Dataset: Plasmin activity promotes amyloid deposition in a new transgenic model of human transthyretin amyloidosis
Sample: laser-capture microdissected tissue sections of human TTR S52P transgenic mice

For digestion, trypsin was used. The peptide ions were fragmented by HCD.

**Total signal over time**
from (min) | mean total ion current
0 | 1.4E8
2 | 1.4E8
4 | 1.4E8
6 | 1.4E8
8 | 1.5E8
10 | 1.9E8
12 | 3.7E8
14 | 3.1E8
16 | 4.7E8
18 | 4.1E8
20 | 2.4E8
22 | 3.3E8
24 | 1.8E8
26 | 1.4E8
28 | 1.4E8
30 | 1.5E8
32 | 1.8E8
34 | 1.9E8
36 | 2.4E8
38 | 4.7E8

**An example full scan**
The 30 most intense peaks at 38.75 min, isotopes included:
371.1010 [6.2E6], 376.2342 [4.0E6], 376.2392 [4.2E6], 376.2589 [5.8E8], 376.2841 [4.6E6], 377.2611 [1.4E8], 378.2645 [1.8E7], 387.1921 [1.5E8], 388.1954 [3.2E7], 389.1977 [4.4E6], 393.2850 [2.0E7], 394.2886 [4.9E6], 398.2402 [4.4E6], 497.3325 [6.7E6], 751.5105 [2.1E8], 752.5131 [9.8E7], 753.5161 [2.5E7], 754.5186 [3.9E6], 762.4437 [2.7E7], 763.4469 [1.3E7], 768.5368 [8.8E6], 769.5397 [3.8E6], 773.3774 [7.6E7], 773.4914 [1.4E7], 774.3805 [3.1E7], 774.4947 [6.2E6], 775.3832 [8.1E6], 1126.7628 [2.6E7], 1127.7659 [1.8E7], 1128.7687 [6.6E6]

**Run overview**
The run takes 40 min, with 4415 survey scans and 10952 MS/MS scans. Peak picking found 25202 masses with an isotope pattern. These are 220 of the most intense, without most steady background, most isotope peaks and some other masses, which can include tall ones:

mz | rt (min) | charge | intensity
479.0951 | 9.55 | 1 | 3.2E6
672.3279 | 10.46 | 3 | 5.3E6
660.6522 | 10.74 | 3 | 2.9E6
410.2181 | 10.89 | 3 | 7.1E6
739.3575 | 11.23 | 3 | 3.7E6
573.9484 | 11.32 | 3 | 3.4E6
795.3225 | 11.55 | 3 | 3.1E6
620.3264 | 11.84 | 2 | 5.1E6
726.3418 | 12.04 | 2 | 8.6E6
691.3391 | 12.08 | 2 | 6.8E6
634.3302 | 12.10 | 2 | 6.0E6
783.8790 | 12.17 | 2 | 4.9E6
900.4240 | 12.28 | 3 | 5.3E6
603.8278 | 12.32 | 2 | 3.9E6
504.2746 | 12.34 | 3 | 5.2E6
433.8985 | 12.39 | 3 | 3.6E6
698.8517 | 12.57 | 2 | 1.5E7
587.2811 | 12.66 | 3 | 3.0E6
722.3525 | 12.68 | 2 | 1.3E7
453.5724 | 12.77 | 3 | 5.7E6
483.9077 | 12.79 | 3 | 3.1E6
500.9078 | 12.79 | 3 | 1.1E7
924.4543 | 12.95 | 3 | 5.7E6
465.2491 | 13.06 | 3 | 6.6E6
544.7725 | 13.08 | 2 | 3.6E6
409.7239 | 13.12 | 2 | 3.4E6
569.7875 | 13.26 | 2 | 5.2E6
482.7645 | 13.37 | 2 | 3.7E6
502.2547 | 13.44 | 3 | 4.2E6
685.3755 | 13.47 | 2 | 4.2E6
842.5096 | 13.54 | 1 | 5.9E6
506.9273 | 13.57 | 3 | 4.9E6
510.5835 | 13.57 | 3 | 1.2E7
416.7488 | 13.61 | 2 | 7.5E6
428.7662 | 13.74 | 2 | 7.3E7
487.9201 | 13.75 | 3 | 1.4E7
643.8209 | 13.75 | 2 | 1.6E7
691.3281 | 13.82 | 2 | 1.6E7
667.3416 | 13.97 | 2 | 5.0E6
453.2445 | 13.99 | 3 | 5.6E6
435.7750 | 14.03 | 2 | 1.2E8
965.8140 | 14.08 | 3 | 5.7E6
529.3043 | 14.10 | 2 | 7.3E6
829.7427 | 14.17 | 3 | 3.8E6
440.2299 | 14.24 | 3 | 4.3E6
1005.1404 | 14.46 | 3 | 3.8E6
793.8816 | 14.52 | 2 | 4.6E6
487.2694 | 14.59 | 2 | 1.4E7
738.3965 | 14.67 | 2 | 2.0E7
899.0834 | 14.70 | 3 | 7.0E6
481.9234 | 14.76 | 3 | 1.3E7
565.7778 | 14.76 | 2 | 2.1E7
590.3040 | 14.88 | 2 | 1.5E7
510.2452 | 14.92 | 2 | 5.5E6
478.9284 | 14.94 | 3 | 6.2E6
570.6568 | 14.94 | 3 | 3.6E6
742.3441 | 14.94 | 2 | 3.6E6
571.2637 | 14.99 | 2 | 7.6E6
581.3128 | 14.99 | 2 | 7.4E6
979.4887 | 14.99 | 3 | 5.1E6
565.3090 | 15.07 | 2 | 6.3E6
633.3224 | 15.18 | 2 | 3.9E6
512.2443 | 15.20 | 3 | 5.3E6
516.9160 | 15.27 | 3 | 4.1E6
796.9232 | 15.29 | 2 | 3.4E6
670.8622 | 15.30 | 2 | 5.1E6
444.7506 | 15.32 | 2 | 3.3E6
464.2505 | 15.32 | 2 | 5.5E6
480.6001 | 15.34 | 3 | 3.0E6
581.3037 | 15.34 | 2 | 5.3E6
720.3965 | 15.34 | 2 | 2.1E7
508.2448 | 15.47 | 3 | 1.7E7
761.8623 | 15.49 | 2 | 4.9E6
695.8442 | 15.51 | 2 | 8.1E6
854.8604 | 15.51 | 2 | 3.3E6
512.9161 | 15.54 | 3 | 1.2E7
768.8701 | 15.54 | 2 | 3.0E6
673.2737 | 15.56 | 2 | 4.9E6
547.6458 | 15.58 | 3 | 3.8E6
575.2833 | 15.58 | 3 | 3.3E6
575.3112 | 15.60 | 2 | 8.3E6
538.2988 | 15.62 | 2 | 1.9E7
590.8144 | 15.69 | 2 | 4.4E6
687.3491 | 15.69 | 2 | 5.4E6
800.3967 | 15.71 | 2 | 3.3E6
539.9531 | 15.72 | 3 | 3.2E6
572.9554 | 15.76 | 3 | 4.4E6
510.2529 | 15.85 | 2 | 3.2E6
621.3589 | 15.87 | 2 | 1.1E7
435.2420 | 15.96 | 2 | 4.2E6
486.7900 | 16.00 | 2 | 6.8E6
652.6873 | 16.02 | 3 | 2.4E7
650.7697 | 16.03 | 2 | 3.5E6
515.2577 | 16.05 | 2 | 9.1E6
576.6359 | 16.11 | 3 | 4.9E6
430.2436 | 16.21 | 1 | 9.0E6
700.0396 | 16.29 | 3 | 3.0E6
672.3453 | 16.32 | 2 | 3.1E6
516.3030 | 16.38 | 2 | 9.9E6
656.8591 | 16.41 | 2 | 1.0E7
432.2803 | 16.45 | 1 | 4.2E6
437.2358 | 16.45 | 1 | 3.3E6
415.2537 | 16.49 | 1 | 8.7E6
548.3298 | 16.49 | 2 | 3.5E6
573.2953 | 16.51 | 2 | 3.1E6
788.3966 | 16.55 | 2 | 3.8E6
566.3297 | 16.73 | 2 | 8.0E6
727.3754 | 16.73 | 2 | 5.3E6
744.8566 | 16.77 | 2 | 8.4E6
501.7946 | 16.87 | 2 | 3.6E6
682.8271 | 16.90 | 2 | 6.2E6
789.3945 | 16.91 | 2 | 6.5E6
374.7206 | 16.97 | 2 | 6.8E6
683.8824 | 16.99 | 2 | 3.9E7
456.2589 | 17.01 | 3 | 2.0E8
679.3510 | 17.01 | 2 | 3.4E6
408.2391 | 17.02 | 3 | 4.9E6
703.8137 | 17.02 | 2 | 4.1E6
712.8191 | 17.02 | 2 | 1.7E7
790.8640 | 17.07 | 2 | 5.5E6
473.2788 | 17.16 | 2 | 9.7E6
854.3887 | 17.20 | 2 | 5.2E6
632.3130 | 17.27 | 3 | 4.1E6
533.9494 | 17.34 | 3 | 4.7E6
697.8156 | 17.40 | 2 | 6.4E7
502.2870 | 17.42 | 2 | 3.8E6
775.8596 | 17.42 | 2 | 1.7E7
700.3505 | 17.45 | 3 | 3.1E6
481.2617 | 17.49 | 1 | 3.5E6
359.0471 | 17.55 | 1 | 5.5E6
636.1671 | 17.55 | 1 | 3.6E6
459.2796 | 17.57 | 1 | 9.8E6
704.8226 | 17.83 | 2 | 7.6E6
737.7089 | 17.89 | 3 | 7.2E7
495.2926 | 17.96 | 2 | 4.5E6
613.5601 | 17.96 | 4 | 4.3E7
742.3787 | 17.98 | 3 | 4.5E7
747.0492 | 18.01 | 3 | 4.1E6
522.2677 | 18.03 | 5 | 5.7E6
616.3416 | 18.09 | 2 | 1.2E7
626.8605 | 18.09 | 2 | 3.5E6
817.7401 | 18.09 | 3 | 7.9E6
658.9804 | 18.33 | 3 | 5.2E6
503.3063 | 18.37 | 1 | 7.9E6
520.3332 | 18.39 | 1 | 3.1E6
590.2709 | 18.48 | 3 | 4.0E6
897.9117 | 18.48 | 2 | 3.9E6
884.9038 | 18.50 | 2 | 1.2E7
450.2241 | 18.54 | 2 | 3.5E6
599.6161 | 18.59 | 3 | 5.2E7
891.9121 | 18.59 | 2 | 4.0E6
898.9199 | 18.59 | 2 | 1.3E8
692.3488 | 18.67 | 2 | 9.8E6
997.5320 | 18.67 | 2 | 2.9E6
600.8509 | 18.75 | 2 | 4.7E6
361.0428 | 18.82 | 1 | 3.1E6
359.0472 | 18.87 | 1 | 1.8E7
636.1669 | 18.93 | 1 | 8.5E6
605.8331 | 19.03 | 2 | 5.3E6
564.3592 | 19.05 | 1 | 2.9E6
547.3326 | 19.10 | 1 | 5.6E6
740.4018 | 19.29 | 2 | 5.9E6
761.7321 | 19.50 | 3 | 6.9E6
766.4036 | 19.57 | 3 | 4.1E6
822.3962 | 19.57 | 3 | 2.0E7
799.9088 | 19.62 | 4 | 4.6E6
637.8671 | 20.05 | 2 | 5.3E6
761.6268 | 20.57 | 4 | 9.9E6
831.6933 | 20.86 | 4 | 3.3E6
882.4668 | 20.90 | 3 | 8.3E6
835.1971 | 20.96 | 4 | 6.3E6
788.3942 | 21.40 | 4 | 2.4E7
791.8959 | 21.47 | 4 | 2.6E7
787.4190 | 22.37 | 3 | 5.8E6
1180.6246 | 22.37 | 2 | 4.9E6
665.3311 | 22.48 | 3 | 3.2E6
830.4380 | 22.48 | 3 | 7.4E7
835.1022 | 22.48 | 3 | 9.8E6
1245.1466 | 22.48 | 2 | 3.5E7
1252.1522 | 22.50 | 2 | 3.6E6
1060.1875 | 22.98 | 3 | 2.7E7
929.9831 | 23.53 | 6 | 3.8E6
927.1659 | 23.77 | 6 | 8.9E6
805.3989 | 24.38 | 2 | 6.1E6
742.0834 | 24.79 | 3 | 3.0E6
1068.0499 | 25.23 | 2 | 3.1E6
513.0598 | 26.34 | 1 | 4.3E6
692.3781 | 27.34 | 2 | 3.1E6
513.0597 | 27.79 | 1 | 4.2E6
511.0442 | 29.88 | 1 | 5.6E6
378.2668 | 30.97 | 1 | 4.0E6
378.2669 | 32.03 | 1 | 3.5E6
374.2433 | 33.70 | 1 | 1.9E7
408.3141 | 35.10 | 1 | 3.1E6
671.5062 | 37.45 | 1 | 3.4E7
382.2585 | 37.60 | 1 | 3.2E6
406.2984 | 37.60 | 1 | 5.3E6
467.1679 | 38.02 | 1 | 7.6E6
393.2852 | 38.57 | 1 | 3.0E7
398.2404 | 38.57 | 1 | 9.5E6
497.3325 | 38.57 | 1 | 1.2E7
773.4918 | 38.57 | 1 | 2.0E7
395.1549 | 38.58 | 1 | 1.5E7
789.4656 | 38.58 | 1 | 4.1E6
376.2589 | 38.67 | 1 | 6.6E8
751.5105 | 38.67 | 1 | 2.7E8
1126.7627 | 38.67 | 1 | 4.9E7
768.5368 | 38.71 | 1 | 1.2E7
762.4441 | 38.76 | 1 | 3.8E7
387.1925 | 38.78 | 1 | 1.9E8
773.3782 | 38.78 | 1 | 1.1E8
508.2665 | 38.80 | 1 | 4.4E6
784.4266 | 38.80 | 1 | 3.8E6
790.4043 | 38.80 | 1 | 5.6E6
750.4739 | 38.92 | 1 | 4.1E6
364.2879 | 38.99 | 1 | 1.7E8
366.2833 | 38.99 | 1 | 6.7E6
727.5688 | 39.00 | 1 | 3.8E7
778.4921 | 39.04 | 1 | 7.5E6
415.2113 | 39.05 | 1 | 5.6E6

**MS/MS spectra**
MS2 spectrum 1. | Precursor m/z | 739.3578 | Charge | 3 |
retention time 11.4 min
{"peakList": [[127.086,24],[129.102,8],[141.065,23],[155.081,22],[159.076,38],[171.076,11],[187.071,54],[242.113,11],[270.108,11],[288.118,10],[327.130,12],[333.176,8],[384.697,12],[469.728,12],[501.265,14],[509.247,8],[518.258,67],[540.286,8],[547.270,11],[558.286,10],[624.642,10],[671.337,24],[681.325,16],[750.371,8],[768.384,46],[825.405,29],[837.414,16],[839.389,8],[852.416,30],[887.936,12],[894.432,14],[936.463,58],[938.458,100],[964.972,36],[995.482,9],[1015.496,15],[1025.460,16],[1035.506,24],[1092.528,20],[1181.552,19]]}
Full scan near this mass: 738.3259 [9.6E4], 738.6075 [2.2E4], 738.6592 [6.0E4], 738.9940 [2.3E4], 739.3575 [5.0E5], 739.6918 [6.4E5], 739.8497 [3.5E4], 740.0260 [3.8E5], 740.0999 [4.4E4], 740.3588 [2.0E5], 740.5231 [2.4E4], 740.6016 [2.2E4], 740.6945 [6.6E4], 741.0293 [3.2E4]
Rank 1: GETGPAGRP[+15.9949]GEVGPP[+15.9949]GPP[+15.9949]GPAGEK 70% / something else 30%
From: Collagen alpha-1(I) chain (Col1a1, P11087), if the peptide is right
Peak assignments: 938.458 -> y10; 518.258 -> y11^2; 936.463 -> y20^2; 187.071 -> b2; 768.384 -> y8; 159.076 -> a2; 964.972 -> y21^2; 852.416 -> y18^2; 825.405 -> y9; 1035.506 -> y11; 671.337 -> y7; 127.086 -> int GP-28; 155.081 -> int GP; 1092.528 -> y12; 1181.552 -> b13; 1025.460 -> b11; 1015.496 -> y22^2; 501.265 -> y5; 327.130 -> b4-18; 469.728 -> y10^2; 887.936 -> y19^2; 384.697 -> y8^2; 171.076 -> int P[+15.9949]G; 270.108 -> b3-18; 558.286 -> y6; 288.118 -> b3; 333.176 -> y3; 750.371 -> y8-18; 129.102 -> y1-18; 509.247 -> y11-18^2

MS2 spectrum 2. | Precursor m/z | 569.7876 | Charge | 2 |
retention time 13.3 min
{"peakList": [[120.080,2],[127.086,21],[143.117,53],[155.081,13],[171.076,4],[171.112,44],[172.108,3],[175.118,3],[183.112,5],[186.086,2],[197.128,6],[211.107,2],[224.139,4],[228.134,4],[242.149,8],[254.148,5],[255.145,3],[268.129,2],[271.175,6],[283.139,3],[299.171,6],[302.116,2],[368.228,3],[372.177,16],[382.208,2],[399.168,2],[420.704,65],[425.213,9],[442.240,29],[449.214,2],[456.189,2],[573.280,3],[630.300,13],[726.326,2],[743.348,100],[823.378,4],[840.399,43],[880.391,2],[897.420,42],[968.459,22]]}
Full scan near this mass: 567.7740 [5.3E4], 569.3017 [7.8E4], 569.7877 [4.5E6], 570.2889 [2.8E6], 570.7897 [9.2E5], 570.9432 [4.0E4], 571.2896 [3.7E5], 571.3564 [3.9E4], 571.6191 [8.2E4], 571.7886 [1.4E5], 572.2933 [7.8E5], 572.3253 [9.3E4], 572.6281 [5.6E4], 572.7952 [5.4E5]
Rank 1: GLAGPP[+15.9949]GMP[+15.9949]GPR 70% / something else 30%
From: Collagen alpha-1(III) chain (Col3a1, P08121), if the peptide is right
Peak assignments: 743.348 -> y7; 420.704 -> y8^2; 143.117 -> a2; 171.112 -> b2; 840.399 -> y8; 897.420 -> y9; 442.240 -> y4; 968.459 -> y10; 127.086 -> int GP-28; 372.177 -> y7^2; 630.300 -> y6; 155.081 -> int GP; 425.213 -> y4-17; 242.149 -> b3; 271.175 -> a4; 299.171 -> b4; 183.112 -> int PP[+15.9949]-28; 224.139 -> b3-18; 171.076 -> int P[+15.9949]G; 823.378 -> y8-17; 573.280 -> y5; 255.145 -> y2-17; 175.118 -> y1; 399.168 -> int PP[+15.9949]GM; 449.214 -> y9^2; 880.391 -> y9-17; 211.107 -> int PP[+15.9949]; 302.116 -> int P[+15.9949]GM; 268.129 -> int GPP[+15.9949]; 726.326 -> y7-17

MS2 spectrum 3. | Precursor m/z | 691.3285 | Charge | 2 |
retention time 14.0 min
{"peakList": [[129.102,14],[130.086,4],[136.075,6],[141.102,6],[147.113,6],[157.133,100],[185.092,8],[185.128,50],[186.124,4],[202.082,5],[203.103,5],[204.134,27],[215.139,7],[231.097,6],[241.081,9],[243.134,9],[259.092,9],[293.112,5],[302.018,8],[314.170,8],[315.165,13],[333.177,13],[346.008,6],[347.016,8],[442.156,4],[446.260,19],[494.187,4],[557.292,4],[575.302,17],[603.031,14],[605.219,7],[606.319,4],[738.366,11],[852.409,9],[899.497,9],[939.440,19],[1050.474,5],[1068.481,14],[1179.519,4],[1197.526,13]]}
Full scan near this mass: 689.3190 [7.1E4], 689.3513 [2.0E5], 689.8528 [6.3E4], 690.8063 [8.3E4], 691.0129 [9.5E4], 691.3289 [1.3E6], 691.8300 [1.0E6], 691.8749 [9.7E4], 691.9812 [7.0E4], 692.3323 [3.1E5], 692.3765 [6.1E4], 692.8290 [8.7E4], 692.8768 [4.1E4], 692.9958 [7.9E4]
Rank 1: ALEESNYELEGK 99%
From: Keratin, type I cytoskeletal 10 (KRT10, P13645, Homo sapiens) (or a close relative), a common contaminant
Peak assignments: 157.133 -> a2; 185.128 -> b2; 204.134 -> y2; 939.440 -> y8; 446.260 -> y4; 575.302 -> y5; 1068.481 -> y9; 129.102 -> y1-18; 1197.526 -> y10; 315.165 -> y3-18; 333.177 -> y3; 738.366 -> y6; 243.134 -> int LE; 259.092 -> int EE; 241.081 -> int EE-18; 852.409 -> y7; 314.170 -> b3; 215.139 -> int LE-28; 147.113 -> y1; 231.097 -> int EE-28; 136.075 -> immonium Y; 202.082 -> int SN; 293.112 -> int YE; 1050.474 -> y9-18; 130.086 -> y1-17; 186.124 -> y2-18; 557.292 -> y5-18; 1179.519 -> y10-18; 494.187 -> int ESNY

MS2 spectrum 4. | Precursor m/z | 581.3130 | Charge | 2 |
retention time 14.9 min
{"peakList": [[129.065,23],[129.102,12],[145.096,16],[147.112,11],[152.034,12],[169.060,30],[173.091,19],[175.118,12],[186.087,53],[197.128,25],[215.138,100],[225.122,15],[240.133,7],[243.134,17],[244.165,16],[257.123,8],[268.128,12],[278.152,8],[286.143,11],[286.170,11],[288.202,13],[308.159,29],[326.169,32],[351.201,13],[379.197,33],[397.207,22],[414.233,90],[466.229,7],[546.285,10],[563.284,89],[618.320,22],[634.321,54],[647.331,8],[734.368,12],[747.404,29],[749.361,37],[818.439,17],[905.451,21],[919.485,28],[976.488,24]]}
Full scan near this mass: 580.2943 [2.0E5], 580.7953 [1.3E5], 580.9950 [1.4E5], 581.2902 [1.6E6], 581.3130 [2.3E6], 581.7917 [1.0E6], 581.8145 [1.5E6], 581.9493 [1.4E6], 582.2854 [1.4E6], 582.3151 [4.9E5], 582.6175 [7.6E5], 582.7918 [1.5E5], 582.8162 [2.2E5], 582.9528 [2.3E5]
Rank 1: EITALAPSTMK 99%
From: Actin, alpha skeletal muscle (Acta1, P68134) (or a close relative)
Peak assignments: 215.138 -> a2; 563.284 -> y5; 634.321 -> y6; 379.197 -> y3; 326.169 -> b3-18; 747.404 -> y7; 919.485 -> y9; 397.207 -> b4-18; 173.091 -> int TA; 243.134 -> b2; 818.439 -> y8; 145.096 -> int TA-28; 225.122 -> b2-18; 129.102 -> y1-18; 147.112 -> y1; 278.152 -> y2; 466.229 -> y4

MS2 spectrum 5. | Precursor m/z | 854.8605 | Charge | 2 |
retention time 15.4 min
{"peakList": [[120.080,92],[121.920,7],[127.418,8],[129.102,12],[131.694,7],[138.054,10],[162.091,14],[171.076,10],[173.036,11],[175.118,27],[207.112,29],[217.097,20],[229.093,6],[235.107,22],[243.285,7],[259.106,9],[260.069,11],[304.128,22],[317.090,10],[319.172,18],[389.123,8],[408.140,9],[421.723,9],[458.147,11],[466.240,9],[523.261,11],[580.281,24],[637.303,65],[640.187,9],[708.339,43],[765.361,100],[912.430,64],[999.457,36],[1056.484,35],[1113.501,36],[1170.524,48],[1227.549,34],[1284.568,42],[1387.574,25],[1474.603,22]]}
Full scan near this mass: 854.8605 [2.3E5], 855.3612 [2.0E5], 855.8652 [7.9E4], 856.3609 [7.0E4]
Rank 1: FSSCGGGGGSFGAGGGFGSR 99%
From: Keratin, type II cytoskeletal 1 (KRT1, P04264, Homo sapiens) (or a close relative), a common contaminant
Peak assignments: 765.361 -> y9; 120.080 -> immonium F; 637.303 -> y7; 912.430 -> y10; 1170.524 -> y14; 708.339 -> y8; 1284.568 -> y16; 1113.501 -> y13; 999.457 -> y11; 1056.484 -> y12; 1227.549 -> y15; 207.112 -> a2; 175.118 -> y1; 1387.574 -> y17; 580.281 -> y6; 304.128 -> b3-18; 1474.603 -> y18; 235.107 -> b2; 217.097 -> b2-18; 319.172 -> y3; 523.261 -> y5; 466.240 -> y4; 229.093 -> int GGGG

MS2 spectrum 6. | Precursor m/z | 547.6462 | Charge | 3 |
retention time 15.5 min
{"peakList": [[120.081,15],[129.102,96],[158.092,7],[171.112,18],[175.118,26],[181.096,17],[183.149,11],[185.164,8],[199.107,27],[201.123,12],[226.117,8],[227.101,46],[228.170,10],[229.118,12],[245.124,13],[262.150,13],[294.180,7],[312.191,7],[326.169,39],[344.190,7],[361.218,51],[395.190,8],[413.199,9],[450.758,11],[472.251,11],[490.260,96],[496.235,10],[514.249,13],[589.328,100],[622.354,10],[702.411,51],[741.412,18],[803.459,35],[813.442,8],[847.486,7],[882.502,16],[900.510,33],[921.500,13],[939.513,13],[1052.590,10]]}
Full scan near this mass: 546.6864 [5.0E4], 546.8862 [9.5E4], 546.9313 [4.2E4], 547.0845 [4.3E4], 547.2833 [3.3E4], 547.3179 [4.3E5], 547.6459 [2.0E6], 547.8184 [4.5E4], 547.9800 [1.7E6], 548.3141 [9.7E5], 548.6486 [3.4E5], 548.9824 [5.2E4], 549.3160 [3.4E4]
Rank 1: KVPQ[+0.9840]VSTPTLVEVSR 95%
From: Albumin (ALB, P02769, Bos taurus), a common contaminant
Peak assignments: 589.328 -> y5; 490.260 -> y4; 702.411 -> y6; 361.218 -> y3; 227.101 -> int PQ[+0.9840]; 326.169 -> int VPQ[+0.9840]; 803.459 -> y7; 900.510 -> y8; 199.107 -> int TP; 175.118 -> y1; 741.412 -> b7; 171.112 -> int TP-28; 181.096 -> int TP-18; 882.502 -> y8-18; 262.150 -> y2; 514.249 -> int PQ[+0.9840]VST; 921.500 -> b9-18; 939.513 -> b9; 245.124 -> y2-17; 229.118 -> int Q[+0.9840]V; 201.123 -> int Q[+0.9840]V-28; 472.251 -> y4-18; 450.758 -> y8^2; 1052.590 -> b10; 228.170 -> b2; 622.354 -> b6-18; 413.199 -> int PQ[+0.9840]VS; 294.180 -> int PTL-18; 312.191 -> int PTL; 158.092 -> y1-17; 344.190 -> y3-17

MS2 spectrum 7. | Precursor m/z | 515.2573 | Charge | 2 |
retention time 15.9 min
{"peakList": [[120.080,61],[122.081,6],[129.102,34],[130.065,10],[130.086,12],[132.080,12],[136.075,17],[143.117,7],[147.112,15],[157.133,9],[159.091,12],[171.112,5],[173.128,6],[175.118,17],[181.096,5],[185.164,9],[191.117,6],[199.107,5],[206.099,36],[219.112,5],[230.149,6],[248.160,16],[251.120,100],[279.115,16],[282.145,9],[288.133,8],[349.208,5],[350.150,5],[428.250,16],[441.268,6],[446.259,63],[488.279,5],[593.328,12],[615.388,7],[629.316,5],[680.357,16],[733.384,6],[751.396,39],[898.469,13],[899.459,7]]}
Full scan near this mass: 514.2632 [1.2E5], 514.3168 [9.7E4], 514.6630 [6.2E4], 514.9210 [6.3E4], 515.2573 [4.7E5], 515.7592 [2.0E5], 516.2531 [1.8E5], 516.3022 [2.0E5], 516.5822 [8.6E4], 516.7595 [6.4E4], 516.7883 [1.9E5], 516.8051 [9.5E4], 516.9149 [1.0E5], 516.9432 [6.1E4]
Rank 1: MFASFPTTK 99%
From: Hemoglobin subunit alpha (Hba, P01942) (or a close relative)
Peak assignments: 251.120 -> a2; 446.259 -> y4; 120.080 -> immonium F; 751.396 -> y7; 129.102 -> y1-18; 279.115 -> b2; 428.250 -> y4-18; 248.160 -> y2; 680.357 -> y6; 147.112 -> y1; 898.469 -> y8; 130.086 -> y1-17; 593.328 -> y5; 230.149 -> y2-18; 191.117 -> int FA-28; 733.384 -> y7-18; 199.107 -> int PT; 181.096 -> int PT-18; 219.112 -> int FA; 350.150 -> b3; 171.112 -> int PT-28; 349.208 -> y3

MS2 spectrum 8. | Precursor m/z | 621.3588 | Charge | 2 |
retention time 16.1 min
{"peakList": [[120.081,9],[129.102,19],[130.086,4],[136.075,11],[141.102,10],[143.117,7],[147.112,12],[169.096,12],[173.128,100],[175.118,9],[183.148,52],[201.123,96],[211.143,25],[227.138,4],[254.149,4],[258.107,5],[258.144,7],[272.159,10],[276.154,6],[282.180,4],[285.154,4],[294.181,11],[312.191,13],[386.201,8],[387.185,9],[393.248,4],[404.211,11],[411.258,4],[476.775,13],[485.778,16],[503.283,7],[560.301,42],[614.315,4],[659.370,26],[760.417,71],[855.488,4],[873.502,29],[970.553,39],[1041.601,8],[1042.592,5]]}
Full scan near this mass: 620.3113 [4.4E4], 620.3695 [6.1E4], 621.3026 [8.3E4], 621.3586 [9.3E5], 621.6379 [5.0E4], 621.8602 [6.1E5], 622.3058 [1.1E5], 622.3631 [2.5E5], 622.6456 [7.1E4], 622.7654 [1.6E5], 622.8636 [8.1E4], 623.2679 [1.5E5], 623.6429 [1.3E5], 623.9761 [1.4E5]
Rank 1: SLAPLTVGVQEK 99%
From: Apolipoprotein A-IV (Apoa4, P06728)
Peak assignments: 173.128 -> a2; 201.123 -> b2; 760.417 -> y7; 183.148 -> int PL-28; 560.301 -> y5; 970.553 -> y9; 873.502 -> y8; 659.370 -> y6; 211.143 -> int PL; 129.102 -> y1-18; 485.778 -> y9^2; 312.191 -> int PLT; 476.775 -> y9-18^2; 169.096 -> int AP; 147.112 -> y1; 404.211 -> y3; 294.181 -> int PLT-18; 272.159 -> b3; 141.102 -> int AP-28; 387.185 -> y3-17; 386.201 -> y3-18; 503.283 -> y4; 258.144 -> y2-18; 276.154 -> y2; 258.107 -> int QE; 282.180 -> int LAP; 411.258 -> int PLTV; 855.488 -> y8-18; 254.149 -> b3-18; 130.086 -> y1-17; 285.154 -> int GVQ

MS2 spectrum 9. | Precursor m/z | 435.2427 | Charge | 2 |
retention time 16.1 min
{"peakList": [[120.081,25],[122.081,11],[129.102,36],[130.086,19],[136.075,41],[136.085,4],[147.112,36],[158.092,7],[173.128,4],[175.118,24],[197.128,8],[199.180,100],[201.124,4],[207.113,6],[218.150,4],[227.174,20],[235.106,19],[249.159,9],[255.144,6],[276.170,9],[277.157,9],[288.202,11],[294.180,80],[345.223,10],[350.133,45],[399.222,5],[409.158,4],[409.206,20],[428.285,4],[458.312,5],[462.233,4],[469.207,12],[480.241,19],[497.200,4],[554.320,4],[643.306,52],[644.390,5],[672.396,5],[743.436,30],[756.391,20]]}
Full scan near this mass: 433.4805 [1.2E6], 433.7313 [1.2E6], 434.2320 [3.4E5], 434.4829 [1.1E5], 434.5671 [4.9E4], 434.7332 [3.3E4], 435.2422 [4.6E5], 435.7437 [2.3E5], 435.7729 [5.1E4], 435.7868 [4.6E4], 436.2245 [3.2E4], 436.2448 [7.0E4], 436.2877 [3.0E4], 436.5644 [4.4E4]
Rank 1: ILYADFK 99%
From: Myosin-1 (Myh1, Q5SX40) (or a close relative)
Peak assignments: 199.180 -> a2; 294.180 -> y2; 643.306 -> y5; 350.133 -> int YAD; 136.075 -> immonium Y; 129.102 -> y1-18; 147.112 -> y1; 120.081 -> immonium F; 227.174 -> b2; 756.391 -> y6; 409.206 -> y3; 235.106 -> int YA; 480.241 -> y4; 130.086 -> y1-17; 277.157 -> y2-17; 276.170 -> y2-18; 207.113 -> int YA-28; 497.200 -> int YADF; 462.233 -> y4-18

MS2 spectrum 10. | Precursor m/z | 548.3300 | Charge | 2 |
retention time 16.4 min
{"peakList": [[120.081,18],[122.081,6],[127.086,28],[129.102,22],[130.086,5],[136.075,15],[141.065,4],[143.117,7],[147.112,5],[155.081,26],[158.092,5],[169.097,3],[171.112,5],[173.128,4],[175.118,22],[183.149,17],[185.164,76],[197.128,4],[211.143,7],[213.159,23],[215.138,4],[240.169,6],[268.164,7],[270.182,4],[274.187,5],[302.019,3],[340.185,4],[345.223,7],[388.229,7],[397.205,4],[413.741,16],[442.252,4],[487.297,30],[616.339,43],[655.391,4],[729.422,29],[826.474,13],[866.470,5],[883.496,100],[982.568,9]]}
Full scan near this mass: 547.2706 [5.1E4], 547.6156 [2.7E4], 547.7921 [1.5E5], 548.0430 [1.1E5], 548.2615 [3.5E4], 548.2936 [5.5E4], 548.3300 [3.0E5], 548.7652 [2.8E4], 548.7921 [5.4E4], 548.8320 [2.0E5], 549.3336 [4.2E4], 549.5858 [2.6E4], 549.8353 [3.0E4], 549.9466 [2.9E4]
Rank 1: IVGPLEVNVR 99%
From: Cartilage intermediate layer protein 1 (Cilp, Q66K08)
Peak assignments: 883.496 -> y8; 185.164 -> a2; 616.339 -> y5; 487.297 -> y4; 729.422 -> y6; 127.086 -> int GP-28; 155.081 -> int GP; 213.159 -> b2; 175.118 -> y1; 183.149 -> int PL-28; 413.741 -> y7^2; 826.474 -> y7; 982.568 -> y9; 211.143 -> int PL; 388.229 -> y3; 268.164 -> int GPL; 158.092 -> y1-17; 866.470 -> y8-17; 274.187 -> y2; 270.182 -> b3; 442.252 -> y8^2; 340.185 -> int PLE; 397.205 -> int GPLE

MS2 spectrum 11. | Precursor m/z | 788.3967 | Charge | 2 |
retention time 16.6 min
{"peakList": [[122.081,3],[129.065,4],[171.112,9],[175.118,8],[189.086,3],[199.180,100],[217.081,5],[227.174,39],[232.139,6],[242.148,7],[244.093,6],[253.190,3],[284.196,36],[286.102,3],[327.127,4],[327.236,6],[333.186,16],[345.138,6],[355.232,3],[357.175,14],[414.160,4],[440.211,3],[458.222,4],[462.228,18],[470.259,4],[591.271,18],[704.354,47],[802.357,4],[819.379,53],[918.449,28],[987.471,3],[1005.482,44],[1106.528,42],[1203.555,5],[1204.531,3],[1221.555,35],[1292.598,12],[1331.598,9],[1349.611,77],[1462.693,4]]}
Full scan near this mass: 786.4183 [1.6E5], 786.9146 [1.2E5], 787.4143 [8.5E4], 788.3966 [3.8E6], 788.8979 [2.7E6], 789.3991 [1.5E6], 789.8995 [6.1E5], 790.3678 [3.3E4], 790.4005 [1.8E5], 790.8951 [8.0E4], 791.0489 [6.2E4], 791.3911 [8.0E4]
Rank 1: ILGADTSVDLEETGR 99%
From: ATP synthase F(1) complex subunit alpha, mitochondrial (Atp5f1a, Q03265)
Peak assignments: 199.180 -> a2; 1349.611 -> y13; 819.379 -> y7; 704.354 -> y6; 1005.482 -> y9; 1106.528 -> y10; 227.174 -> b2; 284.196 -> b3; 1221.555 -> y11; 918.449 -> y8; 591.271 -> y5; 462.228 -> y4; 333.186 -> y3; 357.175 -> int LGAD; 1292.598 -> y12; 1331.598 -> y13-18; 171.112 -> int LG; 175.118 -> y1; 242.148 -> int LGA; 327.236 -> a4; 345.138 -> int GADT; 244.093 -> int GAD; 232.139 -> y2; 217.081 -> int DT; 129.065 -> int GA; 1462.693 -> y14; 470.259 -> b5; 802.357 -> y7-17; 987.471 -> y9-18; 189.086 -> int TS; 1204.531 -> y11-17; 355.232 -> b4

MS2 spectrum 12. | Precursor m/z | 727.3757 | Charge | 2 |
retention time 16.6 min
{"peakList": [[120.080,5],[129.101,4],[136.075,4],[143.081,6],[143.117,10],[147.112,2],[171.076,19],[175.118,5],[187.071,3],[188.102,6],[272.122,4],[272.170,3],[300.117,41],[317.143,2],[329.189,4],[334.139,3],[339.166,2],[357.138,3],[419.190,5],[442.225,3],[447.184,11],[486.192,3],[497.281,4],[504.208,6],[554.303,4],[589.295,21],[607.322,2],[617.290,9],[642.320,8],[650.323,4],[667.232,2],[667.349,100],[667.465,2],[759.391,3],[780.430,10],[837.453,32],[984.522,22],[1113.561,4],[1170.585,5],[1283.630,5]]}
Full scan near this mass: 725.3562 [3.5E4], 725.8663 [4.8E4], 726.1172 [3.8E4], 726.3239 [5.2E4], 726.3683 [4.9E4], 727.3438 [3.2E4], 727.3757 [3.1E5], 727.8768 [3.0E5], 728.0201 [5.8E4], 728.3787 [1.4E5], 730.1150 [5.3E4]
Rank 1: GLP[+15.9949]GEFGLP[+15.9949]GPAGPR 90%
From: Collagen alpha-2(I) chain (Col1a2, Q01149)
Peak assignments: 667.349 -> y7; 300.117 -> int P[+15.9949]GE; 837.453 -> y9; 984.522 -> y10; 589.295 -> a6; 171.076 -> int P[+15.9949]G; 447.184 -> int P[+15.9949]GEF; 780.430 -> y8; 143.117 -> a2; 617.290 -> b6; 642.320 -> y13^2; 143.081 -> int P[+15.9949]G-28; 504.208 -> int P[+15.9949]GEFG; 120.080 -> immonium F; 1170.585 -> y12; 175.118 -> y1; 1283.630 -> y13; 1113.561 -> y11; 329.189 -> y3; 554.303 -> y6; 497.281 -> y5; 650.323 -> y7-17; 187.071 -> int GE; 272.170 -> y2; 334.139 -> int GEF; 339.166 -> int P[+15.9949]GPA

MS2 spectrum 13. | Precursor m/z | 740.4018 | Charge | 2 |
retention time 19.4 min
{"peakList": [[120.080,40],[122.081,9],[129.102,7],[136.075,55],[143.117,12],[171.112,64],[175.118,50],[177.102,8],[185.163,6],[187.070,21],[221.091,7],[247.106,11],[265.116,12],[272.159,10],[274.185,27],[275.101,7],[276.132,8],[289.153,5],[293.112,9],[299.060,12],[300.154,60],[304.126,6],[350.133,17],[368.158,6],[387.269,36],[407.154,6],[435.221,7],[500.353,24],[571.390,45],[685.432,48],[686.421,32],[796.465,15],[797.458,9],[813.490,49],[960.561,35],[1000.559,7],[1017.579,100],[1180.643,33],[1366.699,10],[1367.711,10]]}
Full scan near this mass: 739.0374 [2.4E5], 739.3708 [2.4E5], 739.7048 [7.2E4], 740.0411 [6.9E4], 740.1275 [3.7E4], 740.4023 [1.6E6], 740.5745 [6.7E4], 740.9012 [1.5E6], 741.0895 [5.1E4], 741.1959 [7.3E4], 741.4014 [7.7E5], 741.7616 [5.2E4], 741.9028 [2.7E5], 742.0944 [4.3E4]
Rank 1: LGEYGFQNAILVR 50% / LGEYGFQNALIVR 50%
From: Albumin (Alb, P07724)
Peak assignments, taking the likeliest candidate: 1017.579 -> y9; 171.112 -> b2; 300.154 -> b3; 136.075 -> immonium Y; 175.118 -> y1; 813.490 -> y7; 685.432 -> y6; 571.390 -> y5; 120.080 -> immonium F; 387.269 -> y3; 960.561 -> y8; 1180.643 -> y10; 274.185 -> y2; 500.353 -> y4; 187.070 -> int GE; 350.133 -> int GEY; 796.465 -> y7-17; 143.117 -> a2; 265.116 -> int EY-28; 272.159 -> a3; 1367.711 -> y12+i; 1366.699 -> y12; 293.112 -> int EY; 276.132 -> int FQ; 221.091 -> int YG; 275.101 -> int EY-18; 1000.559 -> y9-17; 407.154 -> int GEYG; 368.158 -> int YGF

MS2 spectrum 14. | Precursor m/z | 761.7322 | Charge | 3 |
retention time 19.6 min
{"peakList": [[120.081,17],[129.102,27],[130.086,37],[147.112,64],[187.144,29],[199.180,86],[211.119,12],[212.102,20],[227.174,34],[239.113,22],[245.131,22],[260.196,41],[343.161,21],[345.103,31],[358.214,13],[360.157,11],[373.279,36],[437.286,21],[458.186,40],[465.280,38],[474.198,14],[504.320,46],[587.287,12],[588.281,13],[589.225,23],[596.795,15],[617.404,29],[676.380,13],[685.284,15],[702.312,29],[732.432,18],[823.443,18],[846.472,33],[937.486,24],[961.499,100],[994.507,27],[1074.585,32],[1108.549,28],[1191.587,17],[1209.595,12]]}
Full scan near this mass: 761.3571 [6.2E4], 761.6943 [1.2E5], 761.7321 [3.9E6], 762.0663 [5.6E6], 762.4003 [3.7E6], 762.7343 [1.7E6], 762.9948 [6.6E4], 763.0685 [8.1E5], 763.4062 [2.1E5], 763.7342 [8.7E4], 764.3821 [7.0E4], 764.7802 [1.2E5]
Rank 1: IITHPNFNGNTLDNDIMLIK 99%
From: Trypsin (P00761, Sus scrofa), a common contaminant
Peak assignments: 961.499 -> y8; 199.180 -> a2; 147.112 -> y1; 504.320 -> y4; 260.196 -> y2; 458.186 -> int LDND; 465.280 -> b4; 130.086 -> y1-17; 373.279 -> y3; 227.174 -> b2; 846.472 -> y7; 1074.585 -> y9; 345.103 -> int DND; 187.144 -> y3^2; 617.404 -> y5; 1108.549 -> b10; 129.102 -> y1-18; 994.507 -> b9; 937.486 -> b8; 239.113 -> int TH; 245.131 -> int IM; 437.286 -> a4; 343.161 -> int LDN; 212.102 -> int PN; 823.443 -> b7; 732.432 -> y6; 120.081 -> immonium F; 1191.587 -> b11-18; 596.795 -> b11-17^2; 474.198 -> int NDIM; 358.214 -> int IML; 676.380 -> b6; 211.119 -> int TH-28; 1209.595 -> b11; 360.157 -> int DIM

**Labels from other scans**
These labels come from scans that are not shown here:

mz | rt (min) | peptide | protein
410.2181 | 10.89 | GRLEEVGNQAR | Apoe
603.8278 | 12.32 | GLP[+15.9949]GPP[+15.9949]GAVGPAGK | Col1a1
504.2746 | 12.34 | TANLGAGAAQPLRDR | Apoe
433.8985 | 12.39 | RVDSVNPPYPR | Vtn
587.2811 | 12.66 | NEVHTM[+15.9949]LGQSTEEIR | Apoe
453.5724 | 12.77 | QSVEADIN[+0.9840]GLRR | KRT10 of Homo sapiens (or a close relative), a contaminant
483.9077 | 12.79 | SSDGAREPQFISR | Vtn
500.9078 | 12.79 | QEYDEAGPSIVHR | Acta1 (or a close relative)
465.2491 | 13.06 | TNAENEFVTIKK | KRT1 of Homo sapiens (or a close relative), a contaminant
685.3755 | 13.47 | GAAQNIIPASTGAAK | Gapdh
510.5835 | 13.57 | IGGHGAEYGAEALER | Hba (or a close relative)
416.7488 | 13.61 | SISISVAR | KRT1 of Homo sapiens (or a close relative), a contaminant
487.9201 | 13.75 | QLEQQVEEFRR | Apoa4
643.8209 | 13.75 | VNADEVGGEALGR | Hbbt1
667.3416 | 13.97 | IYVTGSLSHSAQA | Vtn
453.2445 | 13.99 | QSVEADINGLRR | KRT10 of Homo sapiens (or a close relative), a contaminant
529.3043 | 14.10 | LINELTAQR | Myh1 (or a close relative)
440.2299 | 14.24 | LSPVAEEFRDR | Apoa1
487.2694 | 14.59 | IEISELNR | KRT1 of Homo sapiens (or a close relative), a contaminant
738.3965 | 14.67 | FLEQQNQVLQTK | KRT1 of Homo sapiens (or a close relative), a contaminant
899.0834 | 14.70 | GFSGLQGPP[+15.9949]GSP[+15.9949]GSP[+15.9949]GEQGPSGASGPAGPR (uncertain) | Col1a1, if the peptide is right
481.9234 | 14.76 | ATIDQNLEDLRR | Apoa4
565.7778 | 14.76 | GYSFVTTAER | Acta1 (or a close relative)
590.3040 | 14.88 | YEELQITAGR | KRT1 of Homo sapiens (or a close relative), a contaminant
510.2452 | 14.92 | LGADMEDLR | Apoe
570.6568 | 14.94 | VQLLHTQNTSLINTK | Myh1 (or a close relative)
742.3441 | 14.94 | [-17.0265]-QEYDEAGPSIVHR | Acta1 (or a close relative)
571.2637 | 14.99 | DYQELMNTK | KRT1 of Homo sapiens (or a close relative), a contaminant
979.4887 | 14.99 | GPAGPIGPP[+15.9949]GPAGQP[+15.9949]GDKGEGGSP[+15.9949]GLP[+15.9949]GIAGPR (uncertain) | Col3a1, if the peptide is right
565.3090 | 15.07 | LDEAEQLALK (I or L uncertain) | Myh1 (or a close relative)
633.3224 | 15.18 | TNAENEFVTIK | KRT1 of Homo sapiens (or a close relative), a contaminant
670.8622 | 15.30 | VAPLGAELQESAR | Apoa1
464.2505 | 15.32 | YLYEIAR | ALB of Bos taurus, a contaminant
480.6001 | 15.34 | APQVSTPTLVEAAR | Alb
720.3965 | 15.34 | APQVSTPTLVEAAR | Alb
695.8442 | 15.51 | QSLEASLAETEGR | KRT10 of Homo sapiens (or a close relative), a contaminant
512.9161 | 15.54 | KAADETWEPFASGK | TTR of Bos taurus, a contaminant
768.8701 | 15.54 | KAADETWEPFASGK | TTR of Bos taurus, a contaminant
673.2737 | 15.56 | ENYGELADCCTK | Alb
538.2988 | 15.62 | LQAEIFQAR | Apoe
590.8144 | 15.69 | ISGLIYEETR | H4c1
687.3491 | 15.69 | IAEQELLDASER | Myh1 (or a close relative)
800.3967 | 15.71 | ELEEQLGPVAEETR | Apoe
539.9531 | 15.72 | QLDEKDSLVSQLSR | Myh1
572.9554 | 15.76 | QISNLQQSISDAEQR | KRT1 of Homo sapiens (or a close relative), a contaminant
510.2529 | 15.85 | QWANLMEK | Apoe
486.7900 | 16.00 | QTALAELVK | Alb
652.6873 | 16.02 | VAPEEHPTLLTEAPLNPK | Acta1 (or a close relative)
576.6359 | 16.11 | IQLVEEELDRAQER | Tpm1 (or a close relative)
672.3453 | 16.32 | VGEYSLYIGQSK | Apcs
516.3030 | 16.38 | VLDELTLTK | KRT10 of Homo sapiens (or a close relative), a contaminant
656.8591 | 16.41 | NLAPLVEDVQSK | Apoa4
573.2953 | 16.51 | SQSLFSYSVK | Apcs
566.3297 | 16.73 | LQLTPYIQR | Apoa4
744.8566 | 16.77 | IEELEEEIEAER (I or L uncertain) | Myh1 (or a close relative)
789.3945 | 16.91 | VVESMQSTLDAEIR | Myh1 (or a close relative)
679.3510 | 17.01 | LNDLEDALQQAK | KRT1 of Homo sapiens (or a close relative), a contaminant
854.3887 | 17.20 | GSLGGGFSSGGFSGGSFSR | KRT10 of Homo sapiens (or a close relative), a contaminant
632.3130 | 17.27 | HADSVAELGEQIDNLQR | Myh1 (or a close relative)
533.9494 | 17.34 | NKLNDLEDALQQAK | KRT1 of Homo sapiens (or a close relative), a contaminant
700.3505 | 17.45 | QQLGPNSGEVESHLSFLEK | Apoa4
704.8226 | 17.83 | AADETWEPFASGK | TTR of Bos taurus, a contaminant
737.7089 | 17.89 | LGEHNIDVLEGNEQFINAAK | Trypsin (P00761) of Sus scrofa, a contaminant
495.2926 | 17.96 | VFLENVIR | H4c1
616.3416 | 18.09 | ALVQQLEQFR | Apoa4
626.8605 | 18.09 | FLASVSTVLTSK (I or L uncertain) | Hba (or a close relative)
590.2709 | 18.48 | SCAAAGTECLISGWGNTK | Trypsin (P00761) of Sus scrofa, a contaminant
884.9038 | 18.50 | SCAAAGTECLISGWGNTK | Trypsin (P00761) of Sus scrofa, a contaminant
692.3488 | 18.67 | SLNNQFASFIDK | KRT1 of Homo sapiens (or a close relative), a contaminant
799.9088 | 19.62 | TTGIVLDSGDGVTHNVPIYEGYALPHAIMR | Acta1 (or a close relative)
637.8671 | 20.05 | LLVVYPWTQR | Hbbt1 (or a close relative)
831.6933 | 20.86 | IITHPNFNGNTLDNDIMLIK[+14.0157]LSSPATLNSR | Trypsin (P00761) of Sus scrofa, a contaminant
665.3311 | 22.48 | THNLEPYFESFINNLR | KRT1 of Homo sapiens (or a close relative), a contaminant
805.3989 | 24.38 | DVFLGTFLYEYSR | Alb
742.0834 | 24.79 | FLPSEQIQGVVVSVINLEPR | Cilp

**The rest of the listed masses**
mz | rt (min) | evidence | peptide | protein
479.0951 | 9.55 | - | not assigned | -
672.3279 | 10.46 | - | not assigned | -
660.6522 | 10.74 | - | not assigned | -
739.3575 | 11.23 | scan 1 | GETGPAGRP[+15.9949]GEVGPP[+15.9949]GPP[+15.9949]GPAGEK (uncertain) | Col1a1, if the peptide is right
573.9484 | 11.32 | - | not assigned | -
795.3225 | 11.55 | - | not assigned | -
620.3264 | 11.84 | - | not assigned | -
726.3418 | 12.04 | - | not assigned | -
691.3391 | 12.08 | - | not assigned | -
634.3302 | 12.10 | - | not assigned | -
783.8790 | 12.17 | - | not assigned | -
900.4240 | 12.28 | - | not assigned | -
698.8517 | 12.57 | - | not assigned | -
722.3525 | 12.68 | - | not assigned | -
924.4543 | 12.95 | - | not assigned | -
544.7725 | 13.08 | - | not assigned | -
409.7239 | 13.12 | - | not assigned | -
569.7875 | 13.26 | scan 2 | GLAGPP[+15.9949]GMP[+15.9949]GPR (uncertain) | Col3a1, if the peptide is right
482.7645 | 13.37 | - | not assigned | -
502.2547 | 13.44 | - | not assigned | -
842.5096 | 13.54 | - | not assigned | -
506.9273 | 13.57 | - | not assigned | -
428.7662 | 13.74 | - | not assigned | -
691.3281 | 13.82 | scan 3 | ALEESNYELEGK | KRT10 of Homo sapiens (or a close relative), a contaminant
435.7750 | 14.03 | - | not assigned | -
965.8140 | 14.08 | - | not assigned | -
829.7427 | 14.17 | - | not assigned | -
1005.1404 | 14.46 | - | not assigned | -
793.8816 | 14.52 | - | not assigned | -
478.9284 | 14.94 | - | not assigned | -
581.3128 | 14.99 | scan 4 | EITALAPSTMK | Acta1 (or a close relative)
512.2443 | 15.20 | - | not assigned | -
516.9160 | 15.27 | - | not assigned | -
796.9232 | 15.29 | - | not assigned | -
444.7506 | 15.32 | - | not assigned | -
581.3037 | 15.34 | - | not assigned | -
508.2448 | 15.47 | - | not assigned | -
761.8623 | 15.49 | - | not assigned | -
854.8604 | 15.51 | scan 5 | FSSCGGGGGSFGAGGGFGSR | KRT1 of Homo sapiens (or a close relative), a contaminant
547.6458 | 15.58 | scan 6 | KVPQ[+0.9840]VSTPTLVEVSR | ALB of Bos taurus, a contaminant
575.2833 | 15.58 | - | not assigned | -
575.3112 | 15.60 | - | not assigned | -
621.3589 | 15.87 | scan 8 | SLAPLTVGVQEK | Apoa4
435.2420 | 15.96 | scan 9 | ILYADFK | Myh1 (or a close relative)
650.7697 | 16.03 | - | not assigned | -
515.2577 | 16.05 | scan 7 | MFASFPTTK | Hba (or a close relative)
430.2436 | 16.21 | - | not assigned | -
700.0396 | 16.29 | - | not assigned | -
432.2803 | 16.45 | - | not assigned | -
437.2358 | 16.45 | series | likely a PEG-type polymer or detergent, in a series 44.026 Da apart in neutral mass | -
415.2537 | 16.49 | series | likely a PEG-type polymer or detergent, in a series 44.026 Da apart in neutral mass | -
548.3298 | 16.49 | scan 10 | IVGPLEVNVR | Cilp
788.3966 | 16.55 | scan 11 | ILGADTSVDLEETGR | Atp5f1a
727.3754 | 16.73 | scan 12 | GLP[+15.9949]GEFGLP[+15.9949]GPAGPR | Col1a2
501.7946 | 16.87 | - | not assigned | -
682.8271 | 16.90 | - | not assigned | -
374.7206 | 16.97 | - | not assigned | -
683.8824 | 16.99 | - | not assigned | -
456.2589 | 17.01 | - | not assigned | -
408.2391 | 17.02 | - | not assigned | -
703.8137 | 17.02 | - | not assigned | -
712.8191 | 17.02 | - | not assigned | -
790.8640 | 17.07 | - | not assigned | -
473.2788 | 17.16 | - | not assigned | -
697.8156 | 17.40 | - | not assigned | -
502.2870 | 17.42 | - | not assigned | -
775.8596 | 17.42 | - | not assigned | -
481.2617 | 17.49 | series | likely a PEG-type polymer or detergent, in a series 44.026 Da apart in neutral mass | -
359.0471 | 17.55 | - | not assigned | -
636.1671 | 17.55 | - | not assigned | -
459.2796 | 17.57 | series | likely a PEG-type polymer or detergent, in a series 44.026 Da apart in neutral mass | -
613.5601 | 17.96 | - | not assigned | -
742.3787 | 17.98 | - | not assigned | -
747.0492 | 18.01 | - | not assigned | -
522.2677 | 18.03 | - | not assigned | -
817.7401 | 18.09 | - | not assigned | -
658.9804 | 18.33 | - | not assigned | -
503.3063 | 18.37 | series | likely a PEG-type polymer or detergent, in a series 44.026 Da apart in neutral mass | -
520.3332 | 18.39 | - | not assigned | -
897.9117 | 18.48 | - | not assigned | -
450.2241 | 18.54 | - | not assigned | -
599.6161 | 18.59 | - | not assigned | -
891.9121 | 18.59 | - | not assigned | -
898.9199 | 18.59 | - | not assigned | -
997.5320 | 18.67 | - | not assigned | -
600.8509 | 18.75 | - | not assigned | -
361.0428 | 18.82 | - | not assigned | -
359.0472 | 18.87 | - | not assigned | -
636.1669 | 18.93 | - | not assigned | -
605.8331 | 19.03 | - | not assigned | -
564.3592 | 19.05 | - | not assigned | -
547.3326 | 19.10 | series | likely a PEG-type polymer or detergent, in a series 44.026 Da apart in neutral mass | -
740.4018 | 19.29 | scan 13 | LGEYGFQNAILVR (I or L uncertain) | Alb
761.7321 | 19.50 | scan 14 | IITHPNFNGNTLDNDIMLIK | Trypsin (P00761) of Sus scrofa, a contaminant
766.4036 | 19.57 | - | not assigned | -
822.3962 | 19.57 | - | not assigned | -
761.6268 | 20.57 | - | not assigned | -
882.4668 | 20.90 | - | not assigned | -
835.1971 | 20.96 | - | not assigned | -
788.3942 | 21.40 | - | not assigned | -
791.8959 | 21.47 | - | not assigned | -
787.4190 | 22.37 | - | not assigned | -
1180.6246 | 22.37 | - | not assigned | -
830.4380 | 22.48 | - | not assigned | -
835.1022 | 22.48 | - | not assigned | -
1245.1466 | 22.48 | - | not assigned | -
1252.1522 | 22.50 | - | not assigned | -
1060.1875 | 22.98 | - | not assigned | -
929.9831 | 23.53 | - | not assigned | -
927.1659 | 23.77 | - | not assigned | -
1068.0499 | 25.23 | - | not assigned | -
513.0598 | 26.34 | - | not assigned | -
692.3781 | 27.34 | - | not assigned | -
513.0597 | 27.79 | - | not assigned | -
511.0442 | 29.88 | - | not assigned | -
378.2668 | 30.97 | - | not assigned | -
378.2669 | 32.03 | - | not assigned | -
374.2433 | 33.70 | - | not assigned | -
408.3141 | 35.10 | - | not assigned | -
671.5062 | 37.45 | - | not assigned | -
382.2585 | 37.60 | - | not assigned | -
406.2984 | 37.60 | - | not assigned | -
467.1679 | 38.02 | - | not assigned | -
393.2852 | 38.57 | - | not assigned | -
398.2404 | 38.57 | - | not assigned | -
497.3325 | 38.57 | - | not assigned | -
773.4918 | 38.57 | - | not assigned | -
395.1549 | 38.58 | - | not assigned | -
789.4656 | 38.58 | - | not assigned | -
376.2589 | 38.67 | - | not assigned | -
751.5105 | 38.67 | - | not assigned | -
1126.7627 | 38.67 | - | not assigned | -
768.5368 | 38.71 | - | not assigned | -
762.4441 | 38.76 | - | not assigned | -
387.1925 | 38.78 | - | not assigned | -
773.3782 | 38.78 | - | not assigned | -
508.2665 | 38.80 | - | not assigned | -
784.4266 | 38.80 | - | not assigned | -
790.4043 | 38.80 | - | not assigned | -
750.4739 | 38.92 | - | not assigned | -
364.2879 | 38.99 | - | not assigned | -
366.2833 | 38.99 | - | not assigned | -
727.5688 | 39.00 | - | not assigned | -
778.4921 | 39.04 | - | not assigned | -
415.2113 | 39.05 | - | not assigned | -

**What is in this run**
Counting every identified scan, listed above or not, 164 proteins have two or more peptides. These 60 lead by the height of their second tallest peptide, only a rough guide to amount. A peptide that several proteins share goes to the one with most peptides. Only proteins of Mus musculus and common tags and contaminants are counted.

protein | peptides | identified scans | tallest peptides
Trypsin (P00761, Sus scrofa), a common contaminant | 11 | 35 | 3.0E8 7.2E7 1.2E7
Actin, alpha skeletal muscle (Acta1, P68134) | 18 | 46 | 2.4E7 2.1E7 1.4E7
Keratin, type I cytoskeletal 10 (KRT10, P13645, Homo sapiens), a common contaminant | 28 | 60 | 8.1E7 1.6E7 9.9E6
Keratin, type II cytoskeletal 1 (KRT1, P04264, Homo sapiens), a common contaminant | 34 | 63 | 2.0E7 1.5E7 1.4E7
Apolipoprotein A-IV (Apoa4, P06728) | 19 | 32 | 1.4E7 1.3E7 1.2E7
Hemoglobin subunit alpha (Hba, P01942) | 6 | 14 | 1.2E7 9.1E6 3.5E6
Transthyretin (TTR, O46375, Bos taurus), a common contaminant | 6 | 10 | 1.2E7 7.6E6 1.6E6
Myosin-1 (Myh1, Q5SX40) | 82 | 135 | 8.4E6 7.3E6 7.3E6
Apolipoprotein E (Apoe, P08226) | 13 | 32 | 1.9E7 7.1E6 5.5E6
Albumin (Alb, P07724) | 27 | 58 | 2.1E7 6.8E6 6.1E6
Albumin (ALB, P02769, Bos taurus), a common contaminant | 19 | 31 | 5.7E6 5.5E6 3.8E6
Beta-globin (Hbbt1, A8DUK2) | 7 | 15 | 1.6E7 5.3E6 2.0E6
Keratin, type I cytoskeletal 9 (KRT9, P35527, Homo sapiens), a common contaminant | 21 | 27 | 5.9E6 5.2E6 2.7E6
Collagen alpha-1(III) chain (Col3a1, P08121) | 6 | 8 | 5.2E6 5.1E6 2.6E6
Histone H4 (H4c1, P62806) | 5 | 8 | 4.5E6 4.4E6 3.8E6
Apolipoprotein A-I (Apoa1, Q00623) | 10 | 14 | 5.1E6 4.3E6 1.5E6
Collagen alpha-1(I) chain (Col1a1, P11087) | 12 | 15 | 7.0E6 3.9E6 3.7E6
Vitronectin (Vtn, P29788) | 8 | 18 | 5.0E6 3.6E6 3.1E6
Serum amyloid P-component (Apcs, P12246) | 5 | 7 | 3.1E6 3.1E6 2.2E6
Cartilage intermediate layer protein 1 (Cilp, Q66K08) | 10 | 15 | 3.5E6 3.0E6 2.1E6
ATP synthase F(1) complex subunit alpha, mitochondrial (Atp5f1a, Q03265) | 16 | 26 | 3.8E6 2.7E6 2.5E6
ATP synthase F(1) complex catalytic subunit beta, mitochondrial (Atp5f1b, P56480) | 19 | 34 | 2.9E6 2.6E6 2.3E6
Keratin, type II cytoskeletal 2 epidermal (KRT2, P35908, Homo sapiens), a common contaminant | 20 | 28 | 3.5E6 2.6E6 2.5E6
Sarcoplasmic/endoplasmic reticulum calcium ATPase 1 (Atp2a1, Q8R429) | 18 | 22 | 2.8E6 2.5E6 2.2E6
Myoglobin (Mb, P04247) | 6 | 11 | 2.9E6 2.3E6 2.0E6
Tropomyosin alpha-1 chain (Tpm1, P58771) | 10 | 14 | 4.9E6 2.2E6 1.5E6
Glyceraldehyde-3-phosphate dehydrogenase (Gapdh, P16858) | 10 | 16 | 4.2E6 2.0E6 9.0E5
Myosin regulatory light chain 11 (Myl11, P97457) | 6 | 10 | 1.7E6 1.7E6 1.3E6
Desmin (Des, P31001) | 19 | 23 | 2.8E6 1.6E6 1.2E6
Collagen alpha-2(I) chain (Col1a2, Q01149) | 5 | 11 | 5.3E6 1.6E6 1.5E6
Myosin-4 (Myh4, Q5SX39) | 12 | 12 | 1.9E6 1.4E6 9.8E5
Myosin light chain 1/3, skeletal muscle isoform (Myl1, P05977) | 5 | 5 | 1.8E6 1.3E6 9.3E5
Thrombospondin-4 (Thbs4, Q9Z1T2) | 18 | 20 | 2.8E6 1.2E6 1.2E6
Histone H2A type 2-A (Hist2h2aa1, Q6GSS7) (or a close relative) | 5 | 10 | 2.9E6 1.2E6 6.5E5
Malate dehydrogenase, mitochondrial (Mdh2, P08249) | 5 | 6 | 1.2E6 1.0E6 4.4E5
Alpha-actinin-2 (Actn2, Q9JI91) | 18 | 24 | 1.1E6 9.6E5 9.3E5
Creatine kinase M-type (Ckm, P07310) | 9 | 13 | 1.7E6 9.6E5 8.1E5
Serotransferrin (Tf, Q921I1) | 12 | 14 | 1.4E6 9.4E5 6.7E5
Keratin, type I cytoskeletal 14 (Krt14, Q61781), a common contaminant | 8 | 9 | 2.9E6 9.3E5 6.3E5
Keratin, type II cytoskeletal 5 (KRT5, P13647, Homo sapiens), a common contaminant | 14 | 15 | 1.0E6 9.2E5 9.0E5
Fructose-bisphosphate aldolase A (Aldoa, P05064) | 6 | 6 | 1.5E6 9.1E5 5.6E5
Kallikrein-14 (Klk14, Q8CGR5) | 7 | 8 | 1.2E6 8.8E5 7.6E5
Actin, cytoplasmic 2 (Actg1, P63260) (or a close relative) | 3 | 4 | 2.5E6 8.8E5 2.9E5
ADP/ATP translocase 1 (Slc25a4, P48962) | 8 | 8 | 9.3E5 8.2E5 7.2E5
Ubiquitin-ribosomal protein eS31 fusion protein (Rps27a, P62983) (or a close relative) | 2 | 2 | 1.2E6 8.2E5
Aconitate hydratase, mitochondrial (Aco2, Q99KI0) | 10 | 10 | 8.5E5 8.1E5 7.5E5
H2B.U histone 2 (H2bu2, Q9D2U9) (or a close relative) | 2 | 3 | 5.8E6 8.1E5
Isoform C of Fibulin-1 (Fbln1, Q08879-2) | 3 | 4 | 1.1E6 8.0E5 1.5E5
Clusterin (Clu, Q06890) | 4 | 10 | 1.9E6 7.6E5 5.0E5
Collagen alpha-3(VI) chain (Col6a3, E9PWQ3) | 18 | 20 | 8.2E5 7.4E5 7.2E5
Creatine kinase S-type, mitochondrial (Ckmt2, Q6P8J7) | 6 | 8 | 8.8E5 7.4E5 5.6E5
Ighg protein (Ighg, Q91Z05) | 3 | 4 | 7.7E5 7.4E5 1.0E5
Decorin (Dcn, P28654) | 5 | 6 | 1.1E6 6.9E5 6.2E5
Collagen alpha-1(VI) chain (Col6a1, Q04857) | 8 | 10 | 1.1E6 6.8E5 5.9E5
Cytochrome c, somatic (Cycs, P62897) | 3 | 3 | 1.0E6 6.6E5 1.5E5
Keratin, type II cytoskeletal 6A (Krt6a, P50446) (or a close relative), a common contaminant | 8 | 11 | 2.2E6 6.5E5 5.5E5
Alpha-1-antitrypsin 1-3 (Serpina1c, Q00896) (or a close relative) | 4 | 4 | 9.5E5 6.5E5 1.2E5
Complement C3 (C3, P01027) | 13 | 15 | 1.0E6 6.4E5 4.6E5
ATP synthase peripheral stalk subunit OSCP, mitochondrial (Atp5po, Q9DB20) | 4 | 4 | 6.1E5 5.9E5 5.2E5
Basement membrane-specific heparan sulfate proteoglycan core protein (Hspg2, E9PZ16) | 17 | 19 | 8.0E5 5.8E5 4.9E5